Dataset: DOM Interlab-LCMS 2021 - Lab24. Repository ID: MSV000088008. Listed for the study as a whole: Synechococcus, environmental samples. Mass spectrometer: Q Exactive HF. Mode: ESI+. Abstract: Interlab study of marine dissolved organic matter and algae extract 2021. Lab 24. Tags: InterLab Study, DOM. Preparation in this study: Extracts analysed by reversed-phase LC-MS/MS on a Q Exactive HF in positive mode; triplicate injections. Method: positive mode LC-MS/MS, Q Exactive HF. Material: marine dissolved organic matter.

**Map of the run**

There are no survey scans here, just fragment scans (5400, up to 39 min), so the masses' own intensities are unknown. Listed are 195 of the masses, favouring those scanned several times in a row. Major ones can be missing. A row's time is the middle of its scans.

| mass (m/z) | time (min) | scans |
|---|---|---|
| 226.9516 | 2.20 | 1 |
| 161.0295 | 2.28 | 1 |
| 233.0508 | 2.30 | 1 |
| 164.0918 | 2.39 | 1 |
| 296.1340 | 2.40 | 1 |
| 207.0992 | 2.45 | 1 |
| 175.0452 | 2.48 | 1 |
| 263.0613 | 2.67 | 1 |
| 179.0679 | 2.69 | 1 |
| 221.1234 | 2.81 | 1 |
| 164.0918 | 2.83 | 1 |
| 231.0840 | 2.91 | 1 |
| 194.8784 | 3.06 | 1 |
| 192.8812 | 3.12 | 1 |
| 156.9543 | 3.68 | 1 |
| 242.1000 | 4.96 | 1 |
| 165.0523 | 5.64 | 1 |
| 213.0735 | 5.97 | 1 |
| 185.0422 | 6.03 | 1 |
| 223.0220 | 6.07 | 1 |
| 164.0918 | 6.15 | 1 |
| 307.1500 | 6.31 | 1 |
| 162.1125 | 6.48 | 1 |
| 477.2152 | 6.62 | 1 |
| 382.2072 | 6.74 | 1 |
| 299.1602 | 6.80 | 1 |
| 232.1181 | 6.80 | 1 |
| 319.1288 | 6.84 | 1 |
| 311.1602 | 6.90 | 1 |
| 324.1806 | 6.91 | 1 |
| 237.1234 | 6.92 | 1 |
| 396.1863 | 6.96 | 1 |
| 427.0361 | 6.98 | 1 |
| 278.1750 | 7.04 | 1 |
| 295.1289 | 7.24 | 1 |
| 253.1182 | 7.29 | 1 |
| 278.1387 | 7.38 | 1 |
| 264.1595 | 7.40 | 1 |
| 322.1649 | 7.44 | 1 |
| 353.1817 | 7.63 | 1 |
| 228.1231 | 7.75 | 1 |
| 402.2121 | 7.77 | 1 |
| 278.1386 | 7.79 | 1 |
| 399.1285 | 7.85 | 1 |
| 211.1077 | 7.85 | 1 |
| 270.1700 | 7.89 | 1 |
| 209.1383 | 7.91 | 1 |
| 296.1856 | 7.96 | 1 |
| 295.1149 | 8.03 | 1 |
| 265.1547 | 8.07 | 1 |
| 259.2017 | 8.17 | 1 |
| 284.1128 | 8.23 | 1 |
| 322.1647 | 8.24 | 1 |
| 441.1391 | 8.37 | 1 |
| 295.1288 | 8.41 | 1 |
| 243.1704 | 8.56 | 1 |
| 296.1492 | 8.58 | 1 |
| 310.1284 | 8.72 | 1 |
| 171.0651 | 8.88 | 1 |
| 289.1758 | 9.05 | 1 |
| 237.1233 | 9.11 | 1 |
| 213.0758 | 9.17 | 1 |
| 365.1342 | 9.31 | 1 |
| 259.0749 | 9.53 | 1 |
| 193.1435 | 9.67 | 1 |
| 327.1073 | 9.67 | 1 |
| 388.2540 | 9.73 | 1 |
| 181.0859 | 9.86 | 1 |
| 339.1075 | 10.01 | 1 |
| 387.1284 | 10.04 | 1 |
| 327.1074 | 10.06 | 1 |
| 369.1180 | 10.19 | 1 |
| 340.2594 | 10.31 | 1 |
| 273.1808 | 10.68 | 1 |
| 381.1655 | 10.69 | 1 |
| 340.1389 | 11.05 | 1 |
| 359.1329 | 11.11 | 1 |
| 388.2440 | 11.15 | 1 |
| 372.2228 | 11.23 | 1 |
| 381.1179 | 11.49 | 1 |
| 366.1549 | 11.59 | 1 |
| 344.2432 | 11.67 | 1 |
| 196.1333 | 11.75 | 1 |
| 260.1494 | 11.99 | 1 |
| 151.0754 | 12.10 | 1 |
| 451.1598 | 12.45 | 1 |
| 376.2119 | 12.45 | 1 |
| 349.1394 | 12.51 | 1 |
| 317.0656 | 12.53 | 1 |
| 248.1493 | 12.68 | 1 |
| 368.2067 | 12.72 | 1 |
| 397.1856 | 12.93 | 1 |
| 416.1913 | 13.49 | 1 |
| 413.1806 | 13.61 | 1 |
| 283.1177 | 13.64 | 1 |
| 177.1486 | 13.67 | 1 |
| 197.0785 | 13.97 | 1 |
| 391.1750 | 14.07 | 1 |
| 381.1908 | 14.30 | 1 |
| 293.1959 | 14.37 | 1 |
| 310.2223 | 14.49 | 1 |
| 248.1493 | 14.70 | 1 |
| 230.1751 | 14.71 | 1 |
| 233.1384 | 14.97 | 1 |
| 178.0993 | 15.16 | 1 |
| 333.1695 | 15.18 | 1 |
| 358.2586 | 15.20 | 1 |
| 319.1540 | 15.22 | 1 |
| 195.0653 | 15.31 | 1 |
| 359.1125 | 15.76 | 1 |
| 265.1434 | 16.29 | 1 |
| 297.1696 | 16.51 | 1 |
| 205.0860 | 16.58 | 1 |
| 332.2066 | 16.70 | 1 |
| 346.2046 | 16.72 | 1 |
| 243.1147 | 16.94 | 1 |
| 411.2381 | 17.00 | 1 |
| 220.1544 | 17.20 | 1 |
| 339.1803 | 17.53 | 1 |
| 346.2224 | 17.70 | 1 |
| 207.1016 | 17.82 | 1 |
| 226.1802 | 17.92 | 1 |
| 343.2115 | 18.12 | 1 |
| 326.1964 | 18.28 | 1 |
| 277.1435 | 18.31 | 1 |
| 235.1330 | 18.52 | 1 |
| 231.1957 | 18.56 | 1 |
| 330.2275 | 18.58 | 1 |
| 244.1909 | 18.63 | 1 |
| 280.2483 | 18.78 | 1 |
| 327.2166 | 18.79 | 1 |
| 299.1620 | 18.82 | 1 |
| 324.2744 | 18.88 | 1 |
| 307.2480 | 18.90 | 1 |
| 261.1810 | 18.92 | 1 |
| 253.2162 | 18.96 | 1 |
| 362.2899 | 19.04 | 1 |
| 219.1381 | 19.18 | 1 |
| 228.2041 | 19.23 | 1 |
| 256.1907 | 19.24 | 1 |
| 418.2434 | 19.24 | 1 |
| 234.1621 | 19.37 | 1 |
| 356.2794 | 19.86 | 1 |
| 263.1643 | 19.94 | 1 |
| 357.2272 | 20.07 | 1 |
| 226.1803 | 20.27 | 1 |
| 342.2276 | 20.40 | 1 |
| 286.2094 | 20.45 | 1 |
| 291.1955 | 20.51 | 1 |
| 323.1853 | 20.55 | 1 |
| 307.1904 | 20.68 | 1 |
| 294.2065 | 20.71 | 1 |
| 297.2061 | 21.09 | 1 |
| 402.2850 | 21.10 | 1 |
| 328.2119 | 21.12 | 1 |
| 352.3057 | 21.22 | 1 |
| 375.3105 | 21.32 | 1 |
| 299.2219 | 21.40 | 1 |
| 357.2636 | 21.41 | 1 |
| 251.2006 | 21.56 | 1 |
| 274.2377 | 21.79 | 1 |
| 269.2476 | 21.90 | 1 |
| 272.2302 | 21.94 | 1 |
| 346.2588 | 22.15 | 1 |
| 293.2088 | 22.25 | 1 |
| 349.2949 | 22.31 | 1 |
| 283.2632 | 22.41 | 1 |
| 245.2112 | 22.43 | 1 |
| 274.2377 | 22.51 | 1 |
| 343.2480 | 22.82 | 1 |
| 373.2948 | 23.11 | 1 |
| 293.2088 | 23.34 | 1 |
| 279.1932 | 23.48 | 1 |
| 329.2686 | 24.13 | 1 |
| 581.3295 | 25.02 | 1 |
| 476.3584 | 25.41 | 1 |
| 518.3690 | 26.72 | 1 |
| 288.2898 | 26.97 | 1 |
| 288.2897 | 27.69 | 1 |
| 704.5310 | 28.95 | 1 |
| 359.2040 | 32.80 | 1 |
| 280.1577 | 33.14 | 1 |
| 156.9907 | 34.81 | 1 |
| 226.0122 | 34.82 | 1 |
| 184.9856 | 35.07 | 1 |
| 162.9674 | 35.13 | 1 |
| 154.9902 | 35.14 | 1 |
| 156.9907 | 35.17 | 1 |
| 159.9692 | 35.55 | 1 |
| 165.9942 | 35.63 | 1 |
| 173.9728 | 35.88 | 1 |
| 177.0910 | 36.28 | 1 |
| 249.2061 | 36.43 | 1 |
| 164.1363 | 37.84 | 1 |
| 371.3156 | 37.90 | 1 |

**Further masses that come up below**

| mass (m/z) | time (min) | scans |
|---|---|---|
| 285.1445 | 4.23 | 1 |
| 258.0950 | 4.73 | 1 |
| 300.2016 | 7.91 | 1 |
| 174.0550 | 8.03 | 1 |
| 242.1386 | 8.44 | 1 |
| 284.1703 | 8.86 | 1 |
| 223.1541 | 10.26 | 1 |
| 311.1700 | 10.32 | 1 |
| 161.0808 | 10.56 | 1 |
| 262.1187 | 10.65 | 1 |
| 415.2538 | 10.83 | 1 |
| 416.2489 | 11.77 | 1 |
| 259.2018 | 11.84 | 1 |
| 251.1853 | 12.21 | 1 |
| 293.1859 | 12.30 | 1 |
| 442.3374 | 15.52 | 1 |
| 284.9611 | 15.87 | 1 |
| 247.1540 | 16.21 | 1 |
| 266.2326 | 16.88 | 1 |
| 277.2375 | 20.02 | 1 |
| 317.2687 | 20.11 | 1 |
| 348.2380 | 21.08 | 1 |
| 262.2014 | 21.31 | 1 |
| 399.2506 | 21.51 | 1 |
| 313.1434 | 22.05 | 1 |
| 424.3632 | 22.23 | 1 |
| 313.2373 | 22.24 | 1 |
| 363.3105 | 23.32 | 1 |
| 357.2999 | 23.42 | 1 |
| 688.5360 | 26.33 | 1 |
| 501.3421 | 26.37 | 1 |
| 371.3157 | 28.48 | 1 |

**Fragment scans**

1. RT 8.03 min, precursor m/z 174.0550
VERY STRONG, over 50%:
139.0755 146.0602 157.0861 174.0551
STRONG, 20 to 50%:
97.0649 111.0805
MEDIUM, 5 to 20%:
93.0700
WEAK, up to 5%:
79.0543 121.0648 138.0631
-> [M+H]+ of C10H7NO2; a weak lead is 2-quinolinecarboxylic acid, O=C(O)c1ccc2ccccc2n1 or something close to it. Some main peaks are unassigned, so the spectrum may be mixed.

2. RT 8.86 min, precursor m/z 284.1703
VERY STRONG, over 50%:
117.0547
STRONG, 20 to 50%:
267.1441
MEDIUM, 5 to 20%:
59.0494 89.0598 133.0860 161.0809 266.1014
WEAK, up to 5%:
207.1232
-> Tentatively COC(=O)COCCOCCOCCOCCO (C11H22O7, [M+NH4]+). Class: Carboxylic acids and derivatives.
Candidates for C11H22O7 [M+NH4]+, with the chance of each: COC(=O)COCCOCCOCCOCCO: 0.68 | none of these: 0.32
Fragment ions: 267.1441 C11H23O7+ | 207.1232 C9H19O5+ | 133.0860 C6H13O3+ | 117.0547 C5H9O3+ | 89.0598 C4H9O2+ | 59.0494 C3H7O+

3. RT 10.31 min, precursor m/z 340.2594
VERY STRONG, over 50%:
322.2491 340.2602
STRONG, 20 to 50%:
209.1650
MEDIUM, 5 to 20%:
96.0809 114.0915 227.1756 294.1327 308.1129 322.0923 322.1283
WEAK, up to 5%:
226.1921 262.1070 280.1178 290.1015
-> Tentatively O=C1CCCCCNC(=O)CCCCCNC(=O)CCCCCN1 (C18H33N3O3, [M+H]+). Class: Lactams.
Candidates, with the chance of each: O=C1CCCCCNC(=O)CCCCCNC(=O)CCCCCN1 as [M+H]+: 0.65 | 6-[6-(6-aminohexanoylamino)hexanoylamino]hexanoic acid, NCCCCCC(=O)NCCCCCC(=O)NCCCCCC(=O)O as [M+H-H2O]+: 0.03 | none of these: 0.32
Fragment ions: 340.2602 precursor | 322.2491 C18H32N3O2+ | 227.1756 C12H23N2O2+ | 226.1921 C12H24N3O+ | 209.1650 C12H21N2O+ | 114.0915 C6H12NO+ | 96.0809 C6H10N+

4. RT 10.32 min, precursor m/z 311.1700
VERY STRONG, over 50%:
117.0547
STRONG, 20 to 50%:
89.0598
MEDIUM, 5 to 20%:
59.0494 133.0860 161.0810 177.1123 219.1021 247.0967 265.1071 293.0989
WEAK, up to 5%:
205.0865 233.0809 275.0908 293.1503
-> [M+H]+ of C13H26O8; a weak lead is COC(=O)COCCOCCOCCOCCOCCO or something close to it.
Candidates for C13H26O8 [M+H]+, with the chance of each: COC(=O)COCCOCCOCCOCCOCCO: 0.21 | none of these: 0.79
Fragment ions: 177.1123 C8H17O4+ | 161.0810 C7H13O4+ | 133.0860 C6H13O3+ | 117.0547 C5H9O3+ | 89.0598 C4H9O2+ | 59.0494 C3H7O+

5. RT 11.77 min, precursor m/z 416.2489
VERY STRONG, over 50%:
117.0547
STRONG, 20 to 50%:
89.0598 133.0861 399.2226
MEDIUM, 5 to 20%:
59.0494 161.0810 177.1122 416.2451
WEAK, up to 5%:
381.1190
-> [M+NH4]+ of C17H34O10; a weak lead is COC(=O)COCCOCCOCCOCCOCCOCCOCCO or something close to it. Class: Carboxylic acids and derivatives.
Candidates for C17H34O10 [M+NH4]+, with the chance of each: COC(=O)COCCOCCOCCOCCOCCOCCOCCO: 0.38 | none of these: 0.62
Fragment ions: 416.2451 precursor | 399.2226 C17H35O10+ | 177.1122 C8H17O4+ | 161.0810 C7H13O4+ | 133.0861 C6H13O3+ | 117.0547 C5H9O3+ | 89.0598 C4H9O2+ | 59.0494 C3H7O+

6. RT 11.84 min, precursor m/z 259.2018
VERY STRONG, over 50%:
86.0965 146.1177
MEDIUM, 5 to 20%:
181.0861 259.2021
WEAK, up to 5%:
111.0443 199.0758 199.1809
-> [M+H]+ of C13H26N2O3; probably Leu-leu-ome, COC(=O)C(CC(C)C)NC(=O)C(N)CC(C)C or a near isomer. Class: Carboxylic acids and derivatives.
Candidates for C13H26N2O3 [M+H]+, with the chance of each: Leu-leu-ome, COC(=O)C(CC(C)C)NC(=O)C(N)CC(C)C: 0.50 | none of these: 0.50
Fragment ions: 259.2021 precursor | 199.1809 C11H23N2O+ | 146.1177 C7H16NO2+ | 111.0443 C6H7O2+ | 86.0965 C5H12N+

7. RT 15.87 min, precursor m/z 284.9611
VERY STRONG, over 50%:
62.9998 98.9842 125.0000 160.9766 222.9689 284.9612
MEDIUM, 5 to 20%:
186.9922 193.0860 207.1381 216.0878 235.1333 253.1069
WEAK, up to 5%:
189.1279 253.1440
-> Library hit: Tris(2-chloroethyl) phosphate; C6H12Cl3O4P; [M+H]+; O=P(OCCCl)(OCCCl)OCCCl. Class: Organic acids and derivatives / Organic phosphoric acids and derivatives.

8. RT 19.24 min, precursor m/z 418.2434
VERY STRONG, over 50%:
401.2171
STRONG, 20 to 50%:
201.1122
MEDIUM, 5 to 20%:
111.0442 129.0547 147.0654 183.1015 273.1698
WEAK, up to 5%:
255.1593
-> [M+NH4]+ of C20H32O8, probably (AA-BD)2 cylic, O=C1CCCCC(=O)OCCCCOC(=O)CCCCC(=O)OCCCCO1. Class: Carboxylic acids and derivatives.
Candidates for C20H32O8 [M+NH4]+, with the chance of each: (AA-BD)2 cylic, O=C1CCCCC(=O)OCCCCOC(=O)CCCCC(=O)OCCCCO1: 0.70 | none of these: 0.30
Fragment ions: 401.2171 C20H33O8+ | 273.1698 C14H25O5+ | 255.1593 C14H23O4+ | 201.1122 C10H17O4+ | 183.1015 C10H15O3+ | 147.0654 C6H11O4+ | 129.0547 C6H9O3+ | 111.0442 C6H7O2+

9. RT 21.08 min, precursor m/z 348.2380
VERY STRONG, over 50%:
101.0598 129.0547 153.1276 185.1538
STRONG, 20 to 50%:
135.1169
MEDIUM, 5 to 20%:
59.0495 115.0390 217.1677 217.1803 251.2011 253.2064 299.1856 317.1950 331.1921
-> [M+NH4]+ of C17H30O6; a weak lead is 6-(5-hexoxy-5-oxopentanoyl)oxyhexanoic acid, CCCCCCOC(=O)CCCC(=O)OCCCCCC(=O)O or something close to it. Class: Fatty Acyls.
Fragment ions: 299.1856 C16H27O5+ | 251.2011 C16H27O2+ | 217.1803 C12H25O3+ | 185.1538 C11H21O2+ | 153.1276 C10H17O+ | 135.1169 C10H15+ | 129.0547 C6H9O3+ | 115.0390 C5H7O3+ | 101.0598 C5H9O2+ | 59.0495 C3H7O+

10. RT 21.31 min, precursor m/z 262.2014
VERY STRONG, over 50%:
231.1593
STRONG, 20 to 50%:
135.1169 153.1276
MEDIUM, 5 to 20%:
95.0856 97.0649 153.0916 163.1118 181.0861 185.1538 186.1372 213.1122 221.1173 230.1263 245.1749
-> [M+NH4]+ of C13H24O4; a weak lead is Dimethyl undecanedioate, COC(=O)CCCCCCCCCC(=O)OC or something close to it.
Candidates for C13H24O4 [M+NH4]+, with the chance of each: Dimethyl undecanedioate, COC(=O)CCCCCCCCCC(=O)OC: 0.31 | Brassylic acid, O=C(O)CCCCCCCCCCCC(=O)O: 0.03 | 12-methoxy-12-oxododecanoic acid, COC(=O)CCCCCCCCCCC(=O)O: 0.03 | none of these: 0.63
Fragment ions: 245.1749 C13H25O4+ | 231.1593 C12H23O4+ | 185.1538 C11H21O2+ | 163.1118 C11H15O+ | 153.1276 C10H17O+ | 135.1169 C10H15+ | 97.0649 C6H9O+ | 95.0856 C7H11+

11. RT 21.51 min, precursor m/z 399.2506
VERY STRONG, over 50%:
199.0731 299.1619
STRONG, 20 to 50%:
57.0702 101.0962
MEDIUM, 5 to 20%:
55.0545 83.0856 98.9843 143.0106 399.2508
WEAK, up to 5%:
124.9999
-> Tri(butoxyethyl)phosphate, CCCCOCCOP(=O)(OCCOCCCC)OCCOCCCC; C18H39O7P, [M+H]+. No standard was run. Class: Organic phosphoric acids and derivatives.
Candidates for C18H39O7P [M+H]+, with the chance of each: Tri(butoxyethyl)phosphate, CCCCOCCOP(=O)(OCCOCCCC)OCCOCCCC: 0.97 | none of these: 0.03
Fragment ions: 399.2508 precursor | 299.1619 C12H28O6P+ | 199.0731 C6H16O5P+ | 143.0106 C2H8O5P+ | 124.9999 C2H6O4P+ | 101.0962 C6H13O+ | 98.9843 H4O4P+ | 83.0856 C6H11+ | 57.0702 C4H9+ | 55.0545 C4H7+

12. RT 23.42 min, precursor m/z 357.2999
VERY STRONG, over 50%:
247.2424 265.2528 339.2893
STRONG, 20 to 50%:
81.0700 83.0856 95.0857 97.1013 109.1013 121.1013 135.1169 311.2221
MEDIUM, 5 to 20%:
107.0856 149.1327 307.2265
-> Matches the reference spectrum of MG 18:1: C21H40O4, ion [M+H]+. Class: monoacylglycerol.
Fragment ions: 339.2893 C21H39O3+ | 265.2528 C18H33O+ | 247.2424 C18H31+ | 149.1327 C11H17+ | 135.1169 C10H15+ | 121.1013 C9H13+ | 109.1013 C8H13+ | 107.0856 C8H11+ | 97.1013 C7H13+ | 95.0857 C7H11+ | 83.0856 C6H11+ | 81.0700 C6H9+

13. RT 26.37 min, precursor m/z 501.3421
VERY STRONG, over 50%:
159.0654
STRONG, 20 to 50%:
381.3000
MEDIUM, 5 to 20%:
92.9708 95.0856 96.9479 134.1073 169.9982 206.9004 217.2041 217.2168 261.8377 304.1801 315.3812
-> [M+H]+ of C27H48O8; a weak lead is 2,3-diacetyloxypropyl 10-acetyloxyoctadecanoate, CCCCCCCCC(CCCCCCCCC(=O)OCC(COC(C)=O)OC(C)=O)OC(C)=O or something close to it. A better scan would help confirm this.
Fragment ions: 381.3000 C23H41O4+ | 217.2168 C13H29O2+ | 159.0654 C7H11O4+ | 95.0856 C7H11+

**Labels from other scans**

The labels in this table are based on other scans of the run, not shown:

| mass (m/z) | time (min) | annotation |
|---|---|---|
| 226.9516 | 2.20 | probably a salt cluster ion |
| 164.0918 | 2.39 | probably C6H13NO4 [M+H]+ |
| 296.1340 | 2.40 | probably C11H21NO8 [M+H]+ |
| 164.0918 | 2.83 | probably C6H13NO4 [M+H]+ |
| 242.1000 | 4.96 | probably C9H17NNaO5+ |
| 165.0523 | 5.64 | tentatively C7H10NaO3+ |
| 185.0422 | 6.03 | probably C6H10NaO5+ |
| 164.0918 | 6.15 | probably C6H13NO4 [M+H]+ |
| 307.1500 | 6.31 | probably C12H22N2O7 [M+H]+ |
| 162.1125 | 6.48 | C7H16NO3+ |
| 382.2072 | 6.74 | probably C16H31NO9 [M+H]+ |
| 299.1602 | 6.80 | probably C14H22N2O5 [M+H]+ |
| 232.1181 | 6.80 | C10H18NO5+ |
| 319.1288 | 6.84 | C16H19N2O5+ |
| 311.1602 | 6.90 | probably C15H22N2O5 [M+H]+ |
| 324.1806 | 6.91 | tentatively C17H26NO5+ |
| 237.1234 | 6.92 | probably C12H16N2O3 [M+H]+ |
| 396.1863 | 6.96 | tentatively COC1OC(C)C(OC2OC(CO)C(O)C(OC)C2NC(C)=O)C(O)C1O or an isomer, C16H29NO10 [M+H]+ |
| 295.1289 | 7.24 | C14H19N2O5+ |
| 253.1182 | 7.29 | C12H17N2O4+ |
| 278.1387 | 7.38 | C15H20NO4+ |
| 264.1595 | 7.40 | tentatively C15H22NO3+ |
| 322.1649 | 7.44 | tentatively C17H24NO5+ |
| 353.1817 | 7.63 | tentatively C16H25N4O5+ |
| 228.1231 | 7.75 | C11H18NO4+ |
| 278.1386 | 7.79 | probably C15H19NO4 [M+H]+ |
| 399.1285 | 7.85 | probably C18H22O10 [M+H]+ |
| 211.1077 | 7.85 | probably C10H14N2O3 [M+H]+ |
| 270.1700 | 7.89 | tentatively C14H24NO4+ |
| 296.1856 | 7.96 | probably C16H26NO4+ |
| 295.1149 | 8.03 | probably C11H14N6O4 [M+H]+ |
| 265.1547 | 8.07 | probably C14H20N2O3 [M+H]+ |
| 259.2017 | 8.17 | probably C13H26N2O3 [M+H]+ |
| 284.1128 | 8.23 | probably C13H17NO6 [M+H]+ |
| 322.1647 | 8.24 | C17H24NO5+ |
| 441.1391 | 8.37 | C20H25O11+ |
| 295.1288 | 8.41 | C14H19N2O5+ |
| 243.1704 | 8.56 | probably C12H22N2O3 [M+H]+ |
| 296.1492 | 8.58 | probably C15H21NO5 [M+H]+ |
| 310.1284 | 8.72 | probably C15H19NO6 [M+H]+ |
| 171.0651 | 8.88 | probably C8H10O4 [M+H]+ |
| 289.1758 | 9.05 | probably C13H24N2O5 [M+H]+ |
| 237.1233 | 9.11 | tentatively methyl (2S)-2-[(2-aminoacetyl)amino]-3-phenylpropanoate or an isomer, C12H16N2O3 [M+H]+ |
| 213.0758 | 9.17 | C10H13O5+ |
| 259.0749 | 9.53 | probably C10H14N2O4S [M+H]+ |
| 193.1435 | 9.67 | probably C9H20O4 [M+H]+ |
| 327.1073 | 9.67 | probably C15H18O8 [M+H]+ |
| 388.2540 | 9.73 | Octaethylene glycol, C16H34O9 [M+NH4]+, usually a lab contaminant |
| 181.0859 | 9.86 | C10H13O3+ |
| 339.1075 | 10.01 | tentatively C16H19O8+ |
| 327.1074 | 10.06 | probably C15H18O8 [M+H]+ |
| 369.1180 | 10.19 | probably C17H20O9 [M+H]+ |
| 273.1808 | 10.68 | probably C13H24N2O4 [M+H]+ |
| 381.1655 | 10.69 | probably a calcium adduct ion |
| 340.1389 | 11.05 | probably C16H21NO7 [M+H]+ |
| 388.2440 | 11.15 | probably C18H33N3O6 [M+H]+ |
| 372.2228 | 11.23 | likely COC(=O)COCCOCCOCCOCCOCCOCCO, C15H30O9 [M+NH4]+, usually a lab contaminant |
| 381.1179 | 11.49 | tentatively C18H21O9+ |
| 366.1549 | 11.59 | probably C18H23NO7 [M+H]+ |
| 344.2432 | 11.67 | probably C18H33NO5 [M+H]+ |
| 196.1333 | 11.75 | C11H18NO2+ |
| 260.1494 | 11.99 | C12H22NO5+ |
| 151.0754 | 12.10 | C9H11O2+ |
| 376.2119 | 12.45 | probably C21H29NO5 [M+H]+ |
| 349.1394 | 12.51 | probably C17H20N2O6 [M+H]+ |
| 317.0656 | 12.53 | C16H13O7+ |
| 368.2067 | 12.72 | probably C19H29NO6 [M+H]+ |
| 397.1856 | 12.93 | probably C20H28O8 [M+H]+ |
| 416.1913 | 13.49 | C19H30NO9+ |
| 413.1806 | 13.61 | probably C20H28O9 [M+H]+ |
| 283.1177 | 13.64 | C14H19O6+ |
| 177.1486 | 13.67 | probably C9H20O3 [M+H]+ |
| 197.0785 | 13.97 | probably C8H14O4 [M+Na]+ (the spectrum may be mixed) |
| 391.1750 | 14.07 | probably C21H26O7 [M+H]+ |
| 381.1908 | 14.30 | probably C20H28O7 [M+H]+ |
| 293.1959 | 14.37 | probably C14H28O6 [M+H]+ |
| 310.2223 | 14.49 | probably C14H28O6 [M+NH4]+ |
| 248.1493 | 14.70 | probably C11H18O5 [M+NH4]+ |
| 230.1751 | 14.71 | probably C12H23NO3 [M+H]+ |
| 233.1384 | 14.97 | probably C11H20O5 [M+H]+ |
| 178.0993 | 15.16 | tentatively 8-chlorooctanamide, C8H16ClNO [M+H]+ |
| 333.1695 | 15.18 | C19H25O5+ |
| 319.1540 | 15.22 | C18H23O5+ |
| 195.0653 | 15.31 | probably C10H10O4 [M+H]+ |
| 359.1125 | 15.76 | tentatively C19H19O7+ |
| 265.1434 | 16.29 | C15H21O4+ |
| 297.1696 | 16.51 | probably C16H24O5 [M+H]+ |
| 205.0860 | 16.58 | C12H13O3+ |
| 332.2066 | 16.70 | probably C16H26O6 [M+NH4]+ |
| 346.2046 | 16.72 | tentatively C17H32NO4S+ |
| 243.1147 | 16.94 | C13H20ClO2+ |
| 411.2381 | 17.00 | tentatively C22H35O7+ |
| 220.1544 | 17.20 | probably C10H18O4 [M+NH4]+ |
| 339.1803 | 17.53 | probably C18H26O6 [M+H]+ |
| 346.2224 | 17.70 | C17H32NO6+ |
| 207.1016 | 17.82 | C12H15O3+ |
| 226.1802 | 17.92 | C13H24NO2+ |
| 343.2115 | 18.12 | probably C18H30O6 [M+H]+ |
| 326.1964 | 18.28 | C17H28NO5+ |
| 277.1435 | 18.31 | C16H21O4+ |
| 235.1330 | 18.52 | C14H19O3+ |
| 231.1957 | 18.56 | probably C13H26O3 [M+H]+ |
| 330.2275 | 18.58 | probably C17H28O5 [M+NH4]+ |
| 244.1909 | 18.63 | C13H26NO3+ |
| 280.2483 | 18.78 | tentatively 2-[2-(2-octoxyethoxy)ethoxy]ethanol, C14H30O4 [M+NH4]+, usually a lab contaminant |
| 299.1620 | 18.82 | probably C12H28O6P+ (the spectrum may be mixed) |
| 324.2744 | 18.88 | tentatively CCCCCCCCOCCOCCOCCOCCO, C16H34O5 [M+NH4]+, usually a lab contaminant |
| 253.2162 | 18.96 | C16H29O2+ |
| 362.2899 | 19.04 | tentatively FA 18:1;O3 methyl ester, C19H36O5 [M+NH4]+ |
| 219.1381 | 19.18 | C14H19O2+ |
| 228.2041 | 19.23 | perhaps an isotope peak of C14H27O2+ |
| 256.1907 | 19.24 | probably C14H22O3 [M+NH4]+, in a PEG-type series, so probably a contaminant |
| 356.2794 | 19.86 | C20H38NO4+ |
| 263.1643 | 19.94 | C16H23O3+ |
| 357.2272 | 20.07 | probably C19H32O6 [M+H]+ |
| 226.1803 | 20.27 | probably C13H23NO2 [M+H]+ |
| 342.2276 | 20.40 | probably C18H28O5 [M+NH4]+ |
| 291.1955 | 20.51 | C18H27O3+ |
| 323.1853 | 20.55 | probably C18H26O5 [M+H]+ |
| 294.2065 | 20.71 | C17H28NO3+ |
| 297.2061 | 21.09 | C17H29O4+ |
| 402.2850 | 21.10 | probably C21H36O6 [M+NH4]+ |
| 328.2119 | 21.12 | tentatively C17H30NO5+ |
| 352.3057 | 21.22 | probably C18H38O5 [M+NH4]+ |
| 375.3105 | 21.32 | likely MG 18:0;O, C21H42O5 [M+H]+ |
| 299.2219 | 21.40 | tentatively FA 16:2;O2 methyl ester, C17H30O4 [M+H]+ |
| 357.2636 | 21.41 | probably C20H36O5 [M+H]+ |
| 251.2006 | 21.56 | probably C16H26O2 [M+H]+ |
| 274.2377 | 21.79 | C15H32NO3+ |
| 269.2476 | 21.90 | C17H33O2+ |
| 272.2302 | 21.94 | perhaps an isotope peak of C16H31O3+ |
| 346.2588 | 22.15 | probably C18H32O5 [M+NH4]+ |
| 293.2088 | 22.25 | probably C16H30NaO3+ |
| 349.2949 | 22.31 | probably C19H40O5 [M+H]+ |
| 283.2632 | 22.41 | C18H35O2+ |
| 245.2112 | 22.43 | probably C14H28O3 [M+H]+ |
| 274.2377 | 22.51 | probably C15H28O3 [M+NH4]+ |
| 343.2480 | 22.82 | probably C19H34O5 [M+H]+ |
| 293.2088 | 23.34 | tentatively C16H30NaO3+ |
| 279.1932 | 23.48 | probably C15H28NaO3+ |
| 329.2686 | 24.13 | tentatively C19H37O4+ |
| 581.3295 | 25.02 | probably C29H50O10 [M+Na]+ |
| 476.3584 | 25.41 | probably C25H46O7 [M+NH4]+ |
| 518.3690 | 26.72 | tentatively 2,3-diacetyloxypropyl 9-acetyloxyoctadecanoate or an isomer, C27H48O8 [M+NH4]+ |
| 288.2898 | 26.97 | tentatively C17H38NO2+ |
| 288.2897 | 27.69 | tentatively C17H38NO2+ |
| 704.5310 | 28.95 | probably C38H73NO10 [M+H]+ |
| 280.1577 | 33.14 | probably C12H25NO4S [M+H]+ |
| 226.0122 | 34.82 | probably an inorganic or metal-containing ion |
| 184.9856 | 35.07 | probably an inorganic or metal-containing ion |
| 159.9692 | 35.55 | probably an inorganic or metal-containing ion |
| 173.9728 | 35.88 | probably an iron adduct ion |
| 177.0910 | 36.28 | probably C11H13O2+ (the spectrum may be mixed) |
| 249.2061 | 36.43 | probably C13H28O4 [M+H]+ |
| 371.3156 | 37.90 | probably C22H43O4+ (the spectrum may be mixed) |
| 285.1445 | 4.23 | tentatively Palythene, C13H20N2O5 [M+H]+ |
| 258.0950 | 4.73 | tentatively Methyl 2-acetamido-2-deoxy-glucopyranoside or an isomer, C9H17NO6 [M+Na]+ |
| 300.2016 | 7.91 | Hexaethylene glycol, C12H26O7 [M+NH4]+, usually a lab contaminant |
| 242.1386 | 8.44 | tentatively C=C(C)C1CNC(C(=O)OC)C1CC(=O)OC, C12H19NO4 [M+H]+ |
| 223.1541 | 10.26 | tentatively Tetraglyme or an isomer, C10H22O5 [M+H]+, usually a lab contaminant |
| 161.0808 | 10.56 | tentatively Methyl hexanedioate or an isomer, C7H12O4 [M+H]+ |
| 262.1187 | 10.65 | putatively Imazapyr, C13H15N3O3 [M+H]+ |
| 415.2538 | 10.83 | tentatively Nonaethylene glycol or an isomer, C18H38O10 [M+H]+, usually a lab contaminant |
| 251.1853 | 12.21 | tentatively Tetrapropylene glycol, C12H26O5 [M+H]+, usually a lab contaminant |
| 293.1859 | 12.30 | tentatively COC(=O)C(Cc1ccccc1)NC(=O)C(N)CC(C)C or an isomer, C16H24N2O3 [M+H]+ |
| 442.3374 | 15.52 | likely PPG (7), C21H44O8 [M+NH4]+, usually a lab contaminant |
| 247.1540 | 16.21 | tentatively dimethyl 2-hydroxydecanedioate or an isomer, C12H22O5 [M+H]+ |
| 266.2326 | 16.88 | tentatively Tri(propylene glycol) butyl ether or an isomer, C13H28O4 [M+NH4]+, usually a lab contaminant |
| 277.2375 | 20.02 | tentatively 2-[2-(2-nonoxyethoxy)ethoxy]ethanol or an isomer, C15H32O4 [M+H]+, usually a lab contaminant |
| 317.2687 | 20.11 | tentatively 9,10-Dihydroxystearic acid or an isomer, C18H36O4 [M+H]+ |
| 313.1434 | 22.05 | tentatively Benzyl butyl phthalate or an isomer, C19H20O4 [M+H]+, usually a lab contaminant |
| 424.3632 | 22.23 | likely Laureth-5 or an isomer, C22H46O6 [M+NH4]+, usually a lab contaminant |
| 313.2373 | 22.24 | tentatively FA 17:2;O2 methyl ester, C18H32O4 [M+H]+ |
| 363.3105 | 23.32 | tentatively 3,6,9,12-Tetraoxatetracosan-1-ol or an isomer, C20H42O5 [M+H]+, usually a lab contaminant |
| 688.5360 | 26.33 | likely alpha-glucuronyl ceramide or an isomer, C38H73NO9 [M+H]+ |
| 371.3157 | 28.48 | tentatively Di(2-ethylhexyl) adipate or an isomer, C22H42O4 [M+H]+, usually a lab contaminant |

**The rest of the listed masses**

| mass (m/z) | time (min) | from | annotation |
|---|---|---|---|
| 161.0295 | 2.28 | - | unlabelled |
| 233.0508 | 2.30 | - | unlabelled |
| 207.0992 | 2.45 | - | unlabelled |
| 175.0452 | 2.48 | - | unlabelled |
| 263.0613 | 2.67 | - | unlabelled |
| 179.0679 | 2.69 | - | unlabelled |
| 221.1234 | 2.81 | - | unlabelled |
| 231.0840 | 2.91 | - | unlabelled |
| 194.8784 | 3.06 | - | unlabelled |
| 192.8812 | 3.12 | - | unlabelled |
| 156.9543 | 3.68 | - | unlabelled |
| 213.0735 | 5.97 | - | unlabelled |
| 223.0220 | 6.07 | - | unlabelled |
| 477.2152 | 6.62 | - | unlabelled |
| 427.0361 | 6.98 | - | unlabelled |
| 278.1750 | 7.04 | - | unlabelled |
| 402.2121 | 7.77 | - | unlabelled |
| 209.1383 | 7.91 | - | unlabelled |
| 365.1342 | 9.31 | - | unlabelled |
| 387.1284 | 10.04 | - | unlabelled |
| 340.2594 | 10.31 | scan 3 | tentatively O=C1CCCCCNC(=O)CCCCCNC(=O)CCCCCN1, C18H33N3O3 [M+H]+, usually a lab contaminant |
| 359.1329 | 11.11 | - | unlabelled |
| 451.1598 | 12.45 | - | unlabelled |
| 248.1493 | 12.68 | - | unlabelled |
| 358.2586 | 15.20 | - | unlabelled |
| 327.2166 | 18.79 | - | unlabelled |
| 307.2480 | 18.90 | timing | probably [M+H]+ of the molecule that gives 324.2744 (tentatively CCCCCCCCOCCOCCOCCOCCO), usually a lab contaminant |
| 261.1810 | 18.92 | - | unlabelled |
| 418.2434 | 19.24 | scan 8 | likely (AA-BD)2 cylic, C20H32O8 [M+NH4]+, usually a lab contaminant |
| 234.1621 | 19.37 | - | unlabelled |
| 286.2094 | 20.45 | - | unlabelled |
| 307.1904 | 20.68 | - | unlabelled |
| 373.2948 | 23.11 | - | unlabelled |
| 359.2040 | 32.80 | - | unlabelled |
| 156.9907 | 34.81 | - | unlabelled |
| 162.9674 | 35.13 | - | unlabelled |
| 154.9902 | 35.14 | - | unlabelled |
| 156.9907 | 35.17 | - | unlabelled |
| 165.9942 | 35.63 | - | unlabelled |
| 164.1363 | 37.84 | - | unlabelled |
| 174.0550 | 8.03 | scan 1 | tentatively 2-quinolinecarboxylic acid or an isomer, C10H7NO2 [M+H]+ (the spectrum may be mixed) |
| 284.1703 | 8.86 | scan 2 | tentatively COC(=O)COCCOCCOCCOCCO, C11H22O7 [M+NH4]+, usually a lab contaminant |
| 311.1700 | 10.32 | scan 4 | tentatively COC(=O)COCCOCCOCCOCCOCCO or an isomer, C13H26O8 [M+H]+, usually a lab contaminant |
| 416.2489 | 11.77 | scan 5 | tentatively COC(=O)COCCOCCOCCOCCOCCOCCOCCO or an isomer, C17H34O10 [M+NH4]+, usually a lab contaminant |
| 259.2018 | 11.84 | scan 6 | likely Leu-leu-ome or an isomer, C13H26N2O3 [M+H]+ |
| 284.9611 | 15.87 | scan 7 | putatively Tris(2-chloroethyl) phosphate, C6H12Cl3O4P [M+H]+, usually a lab contaminant |
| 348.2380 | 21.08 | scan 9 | tentatively 6-(5-hexoxy-5-oxopentanoyl)oxyhexanoic acid or an isomer, C17H30O6 [M+NH4]+, usually a lab contaminant |
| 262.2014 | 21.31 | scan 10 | tentatively Dimethyl undecanedioate or an isomer, C13H24O4 [M+NH4]+, usually a lab contaminant |
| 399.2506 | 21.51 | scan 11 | Tri(butoxyethyl)phosphate, C18H39O7P [M+H]+, usually a lab contaminant |
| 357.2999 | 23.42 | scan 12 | putatively MG 18:1, C21H40O4 [M+H]+ |
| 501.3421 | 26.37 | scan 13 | tentatively 2,3-diacetyloxypropyl 10-acetyloxyoctadecanoate or an isomer, C27H48O8 [M+H]+ |

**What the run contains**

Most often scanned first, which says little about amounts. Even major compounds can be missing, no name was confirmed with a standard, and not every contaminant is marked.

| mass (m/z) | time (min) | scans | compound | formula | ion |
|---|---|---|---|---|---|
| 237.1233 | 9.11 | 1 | tentatively methyl (2S)-2-[(2-aminoacetyl)amino]-3-phenylpropanoate or an isomer | C12H16N2O3 | [M+H]+ |
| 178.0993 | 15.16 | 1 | tentatively 8-chlorooctanamide | C8H16ClNO | [M+H]+ |
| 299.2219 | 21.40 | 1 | tentatively FA 16:2;O2 methyl ester | C17H30O4 | [M+H]+ |
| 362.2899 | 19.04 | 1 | tentatively FA 18:1;O3 methyl ester | C19H36O5 | [M+NH4]+ |
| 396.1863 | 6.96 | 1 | tentatively COC1OC(C)C(OC2OC(CO)C(O)C(OC)C2NC(C)=O)C(O)C1O or an isomer | C16H29NO10 | [M+H]+ |
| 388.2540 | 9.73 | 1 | Octaethylene glycol, usually a lab contaminant | C16H34O9 | [M+NH4]+ |
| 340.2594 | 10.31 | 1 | tentatively O=C1CCCCCNC(=O)CCCCCNC(=O)CCCCCN1, usually a lab contaminant | C18H33N3O3 | [M+H]+ |
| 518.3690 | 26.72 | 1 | tentatively 2,3-diacetyloxypropyl 9-acetyloxyoctadecanoate or an isomer | C27H48O8 | [M+NH4]+ |
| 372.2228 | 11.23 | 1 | likely COC(=O)COCCOCCOCCOCCOCCOCCO, usually a lab contaminant | C15H30O9 | [M+NH4]+ |
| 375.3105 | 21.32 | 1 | likely MG 18:0;O | C21H42O5 | [M+H]+ |
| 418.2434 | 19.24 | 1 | likely (AA-BD)2 cylic, usually a lab contaminant | C20H32O8 | [M+NH4]+ |
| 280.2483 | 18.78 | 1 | tentatively 2-[2-(2-octoxyethoxy)ethoxy]ethanol, usually a lab contaminant | C14H30O4 | [M+NH4]+ |
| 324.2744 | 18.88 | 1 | tentatively CCCCCCCCOCCOCCOCCOCCO, usually a lab contaminant | C16H34O5 | [M+NH4]+ |
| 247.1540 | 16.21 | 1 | tentatively dimethyl 2-hydroxydecanedioate or an isomer | C12H22O5 | [M+H]+ |
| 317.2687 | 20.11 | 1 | tentatively 9,10-Dihydroxystearic acid or an isomer | C18H36O4 | [M+H]+ |
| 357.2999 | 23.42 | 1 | putatively MG 18:1 | C21H40O4 | [M+H]+ |
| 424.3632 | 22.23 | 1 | likely Laureth-5 or an isomer, usually a lab contaminant | C22H46O6 | [M+NH4]+ |
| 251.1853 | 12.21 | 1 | tentatively Tetrapropylene glycol, usually a lab contaminant | C12H26O5 | [M+H]+ |
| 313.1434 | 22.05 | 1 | tentatively Benzyl butyl phthalate or an isomer, usually a lab contaminant | C19H20O4 | [M+H]+ |
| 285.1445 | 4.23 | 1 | tentatively Palythene | C13H20N2O5 | [M+H]+ |
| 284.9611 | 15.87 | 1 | putatively Tris(2-chloroethyl) phosphate, usually a lab contaminant | C6H12Cl3O4P | [M+H]+ |
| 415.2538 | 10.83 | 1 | tentatively Nonaethylene glycol or an isomer, usually a lab contaminant | C18H38O10 | [M+H]+ |
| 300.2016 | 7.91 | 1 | Hexaethylene glycol, usually a lab contaminant | C12H26O7 | [M+NH4]+ |
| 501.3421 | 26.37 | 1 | tentatively 2,3-diacetyloxypropyl 10-acetyloxyoctadecanoate or an isomer | C27H48O8 | [M+H]+ |
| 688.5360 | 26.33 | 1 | likely alpha-glucuronyl ceramide or an isomer | C38H73NO9 | [M+H]+ |
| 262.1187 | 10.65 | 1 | putatively Imazapyr | C13H15N3O3 | [M+H]+ |
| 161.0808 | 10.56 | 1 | tentatively Methyl hexanedioate or an isomer | C7H12O4 | [M+H]+ |
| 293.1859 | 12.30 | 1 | tentatively COC(=O)C(Cc1ccccc1)NC(=O)C(N)CC(C)C or an isomer | C16H24N2O3 | [M+H]+ |
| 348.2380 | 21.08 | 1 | tentatively 6-(5-hexoxy-5-oxopentanoyl)oxyhexanoic acid or an isomer, usually a lab contaminant | C17H30O6 | [M+NH4]+ |
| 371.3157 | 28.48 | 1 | tentatively Di(2-ethylhexyl) adipate or an isomer, usually a lab contaminant | C22H42O4 | [M+H]+ |
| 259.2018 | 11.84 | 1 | likely Leu-leu-ome or an isomer | C13H26N2O3 | [M+H]+ |
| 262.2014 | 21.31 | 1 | tentatively Dimethyl undecanedioate or an isomer, usually a lab contaminant | C13H24O4 | [M+NH4]+ |
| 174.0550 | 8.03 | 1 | tentatively 2-quinolinecarboxylic acid or an isomer (the spectrum may be mixed) | C10H7NO2 | [M+H]+ |
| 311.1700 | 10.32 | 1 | tentatively COC(=O)COCCOCCOCCOCCOCCO or an isomer, usually a lab contaminant | C13H26O8 | [M+H]+ |
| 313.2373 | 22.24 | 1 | tentatively FA 17:2;O2 methyl ester | C18H32O4 | [M+H]+ |
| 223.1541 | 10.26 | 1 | tentatively Tetraglyme or an isomer, usually a lab contaminant | C10H22O5 | [M+H]+ |
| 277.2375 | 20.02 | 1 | tentatively 2-[2-(2-nonoxyethoxy)ethoxy]ethanol or an isomer, usually a lab contaminant | C15H32O4 | [M+H]+ |
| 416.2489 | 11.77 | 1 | tentatively COC(=O)COCCOCCOCCOCCOCCOCCOCCO or an isomer, usually a lab contaminant | C17H34O10 | [M+NH4]+ |
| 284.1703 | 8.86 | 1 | tentatively COC(=O)COCCOCCOCCOCCO, usually a lab contaminant | C11H22O7 | [M+NH4]+ |
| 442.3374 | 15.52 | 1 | likely PPG (7), usually a lab contaminant | C21H44O8 | [M+NH4]+ |
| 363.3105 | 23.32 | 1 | tentatively 3,6,9,12-Tetraoxatetracosan-1-ol or an isomer, usually a lab contaminant | C20H42O5 | [M+H]+ |
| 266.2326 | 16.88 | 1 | tentatively Tri(propylene glycol) butyl ether or an isomer, usually a lab contaminant | C13H28O4 | [M+NH4]+ |
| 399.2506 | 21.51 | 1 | Tri(butoxyethyl)phosphate, usually a lab contaminant | C18H39O7P | [M+H]+ |
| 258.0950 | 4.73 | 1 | tentatively Methyl 2-acetamido-2-deoxy-glucopyranoside or an isomer | C9H17NO6 | [M+Na]+ |
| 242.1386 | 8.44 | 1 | tentatively C=C(C)C1CNC(C(=O)OC)C1CC(=O)OC | C12H19NO4 | [M+H]+ |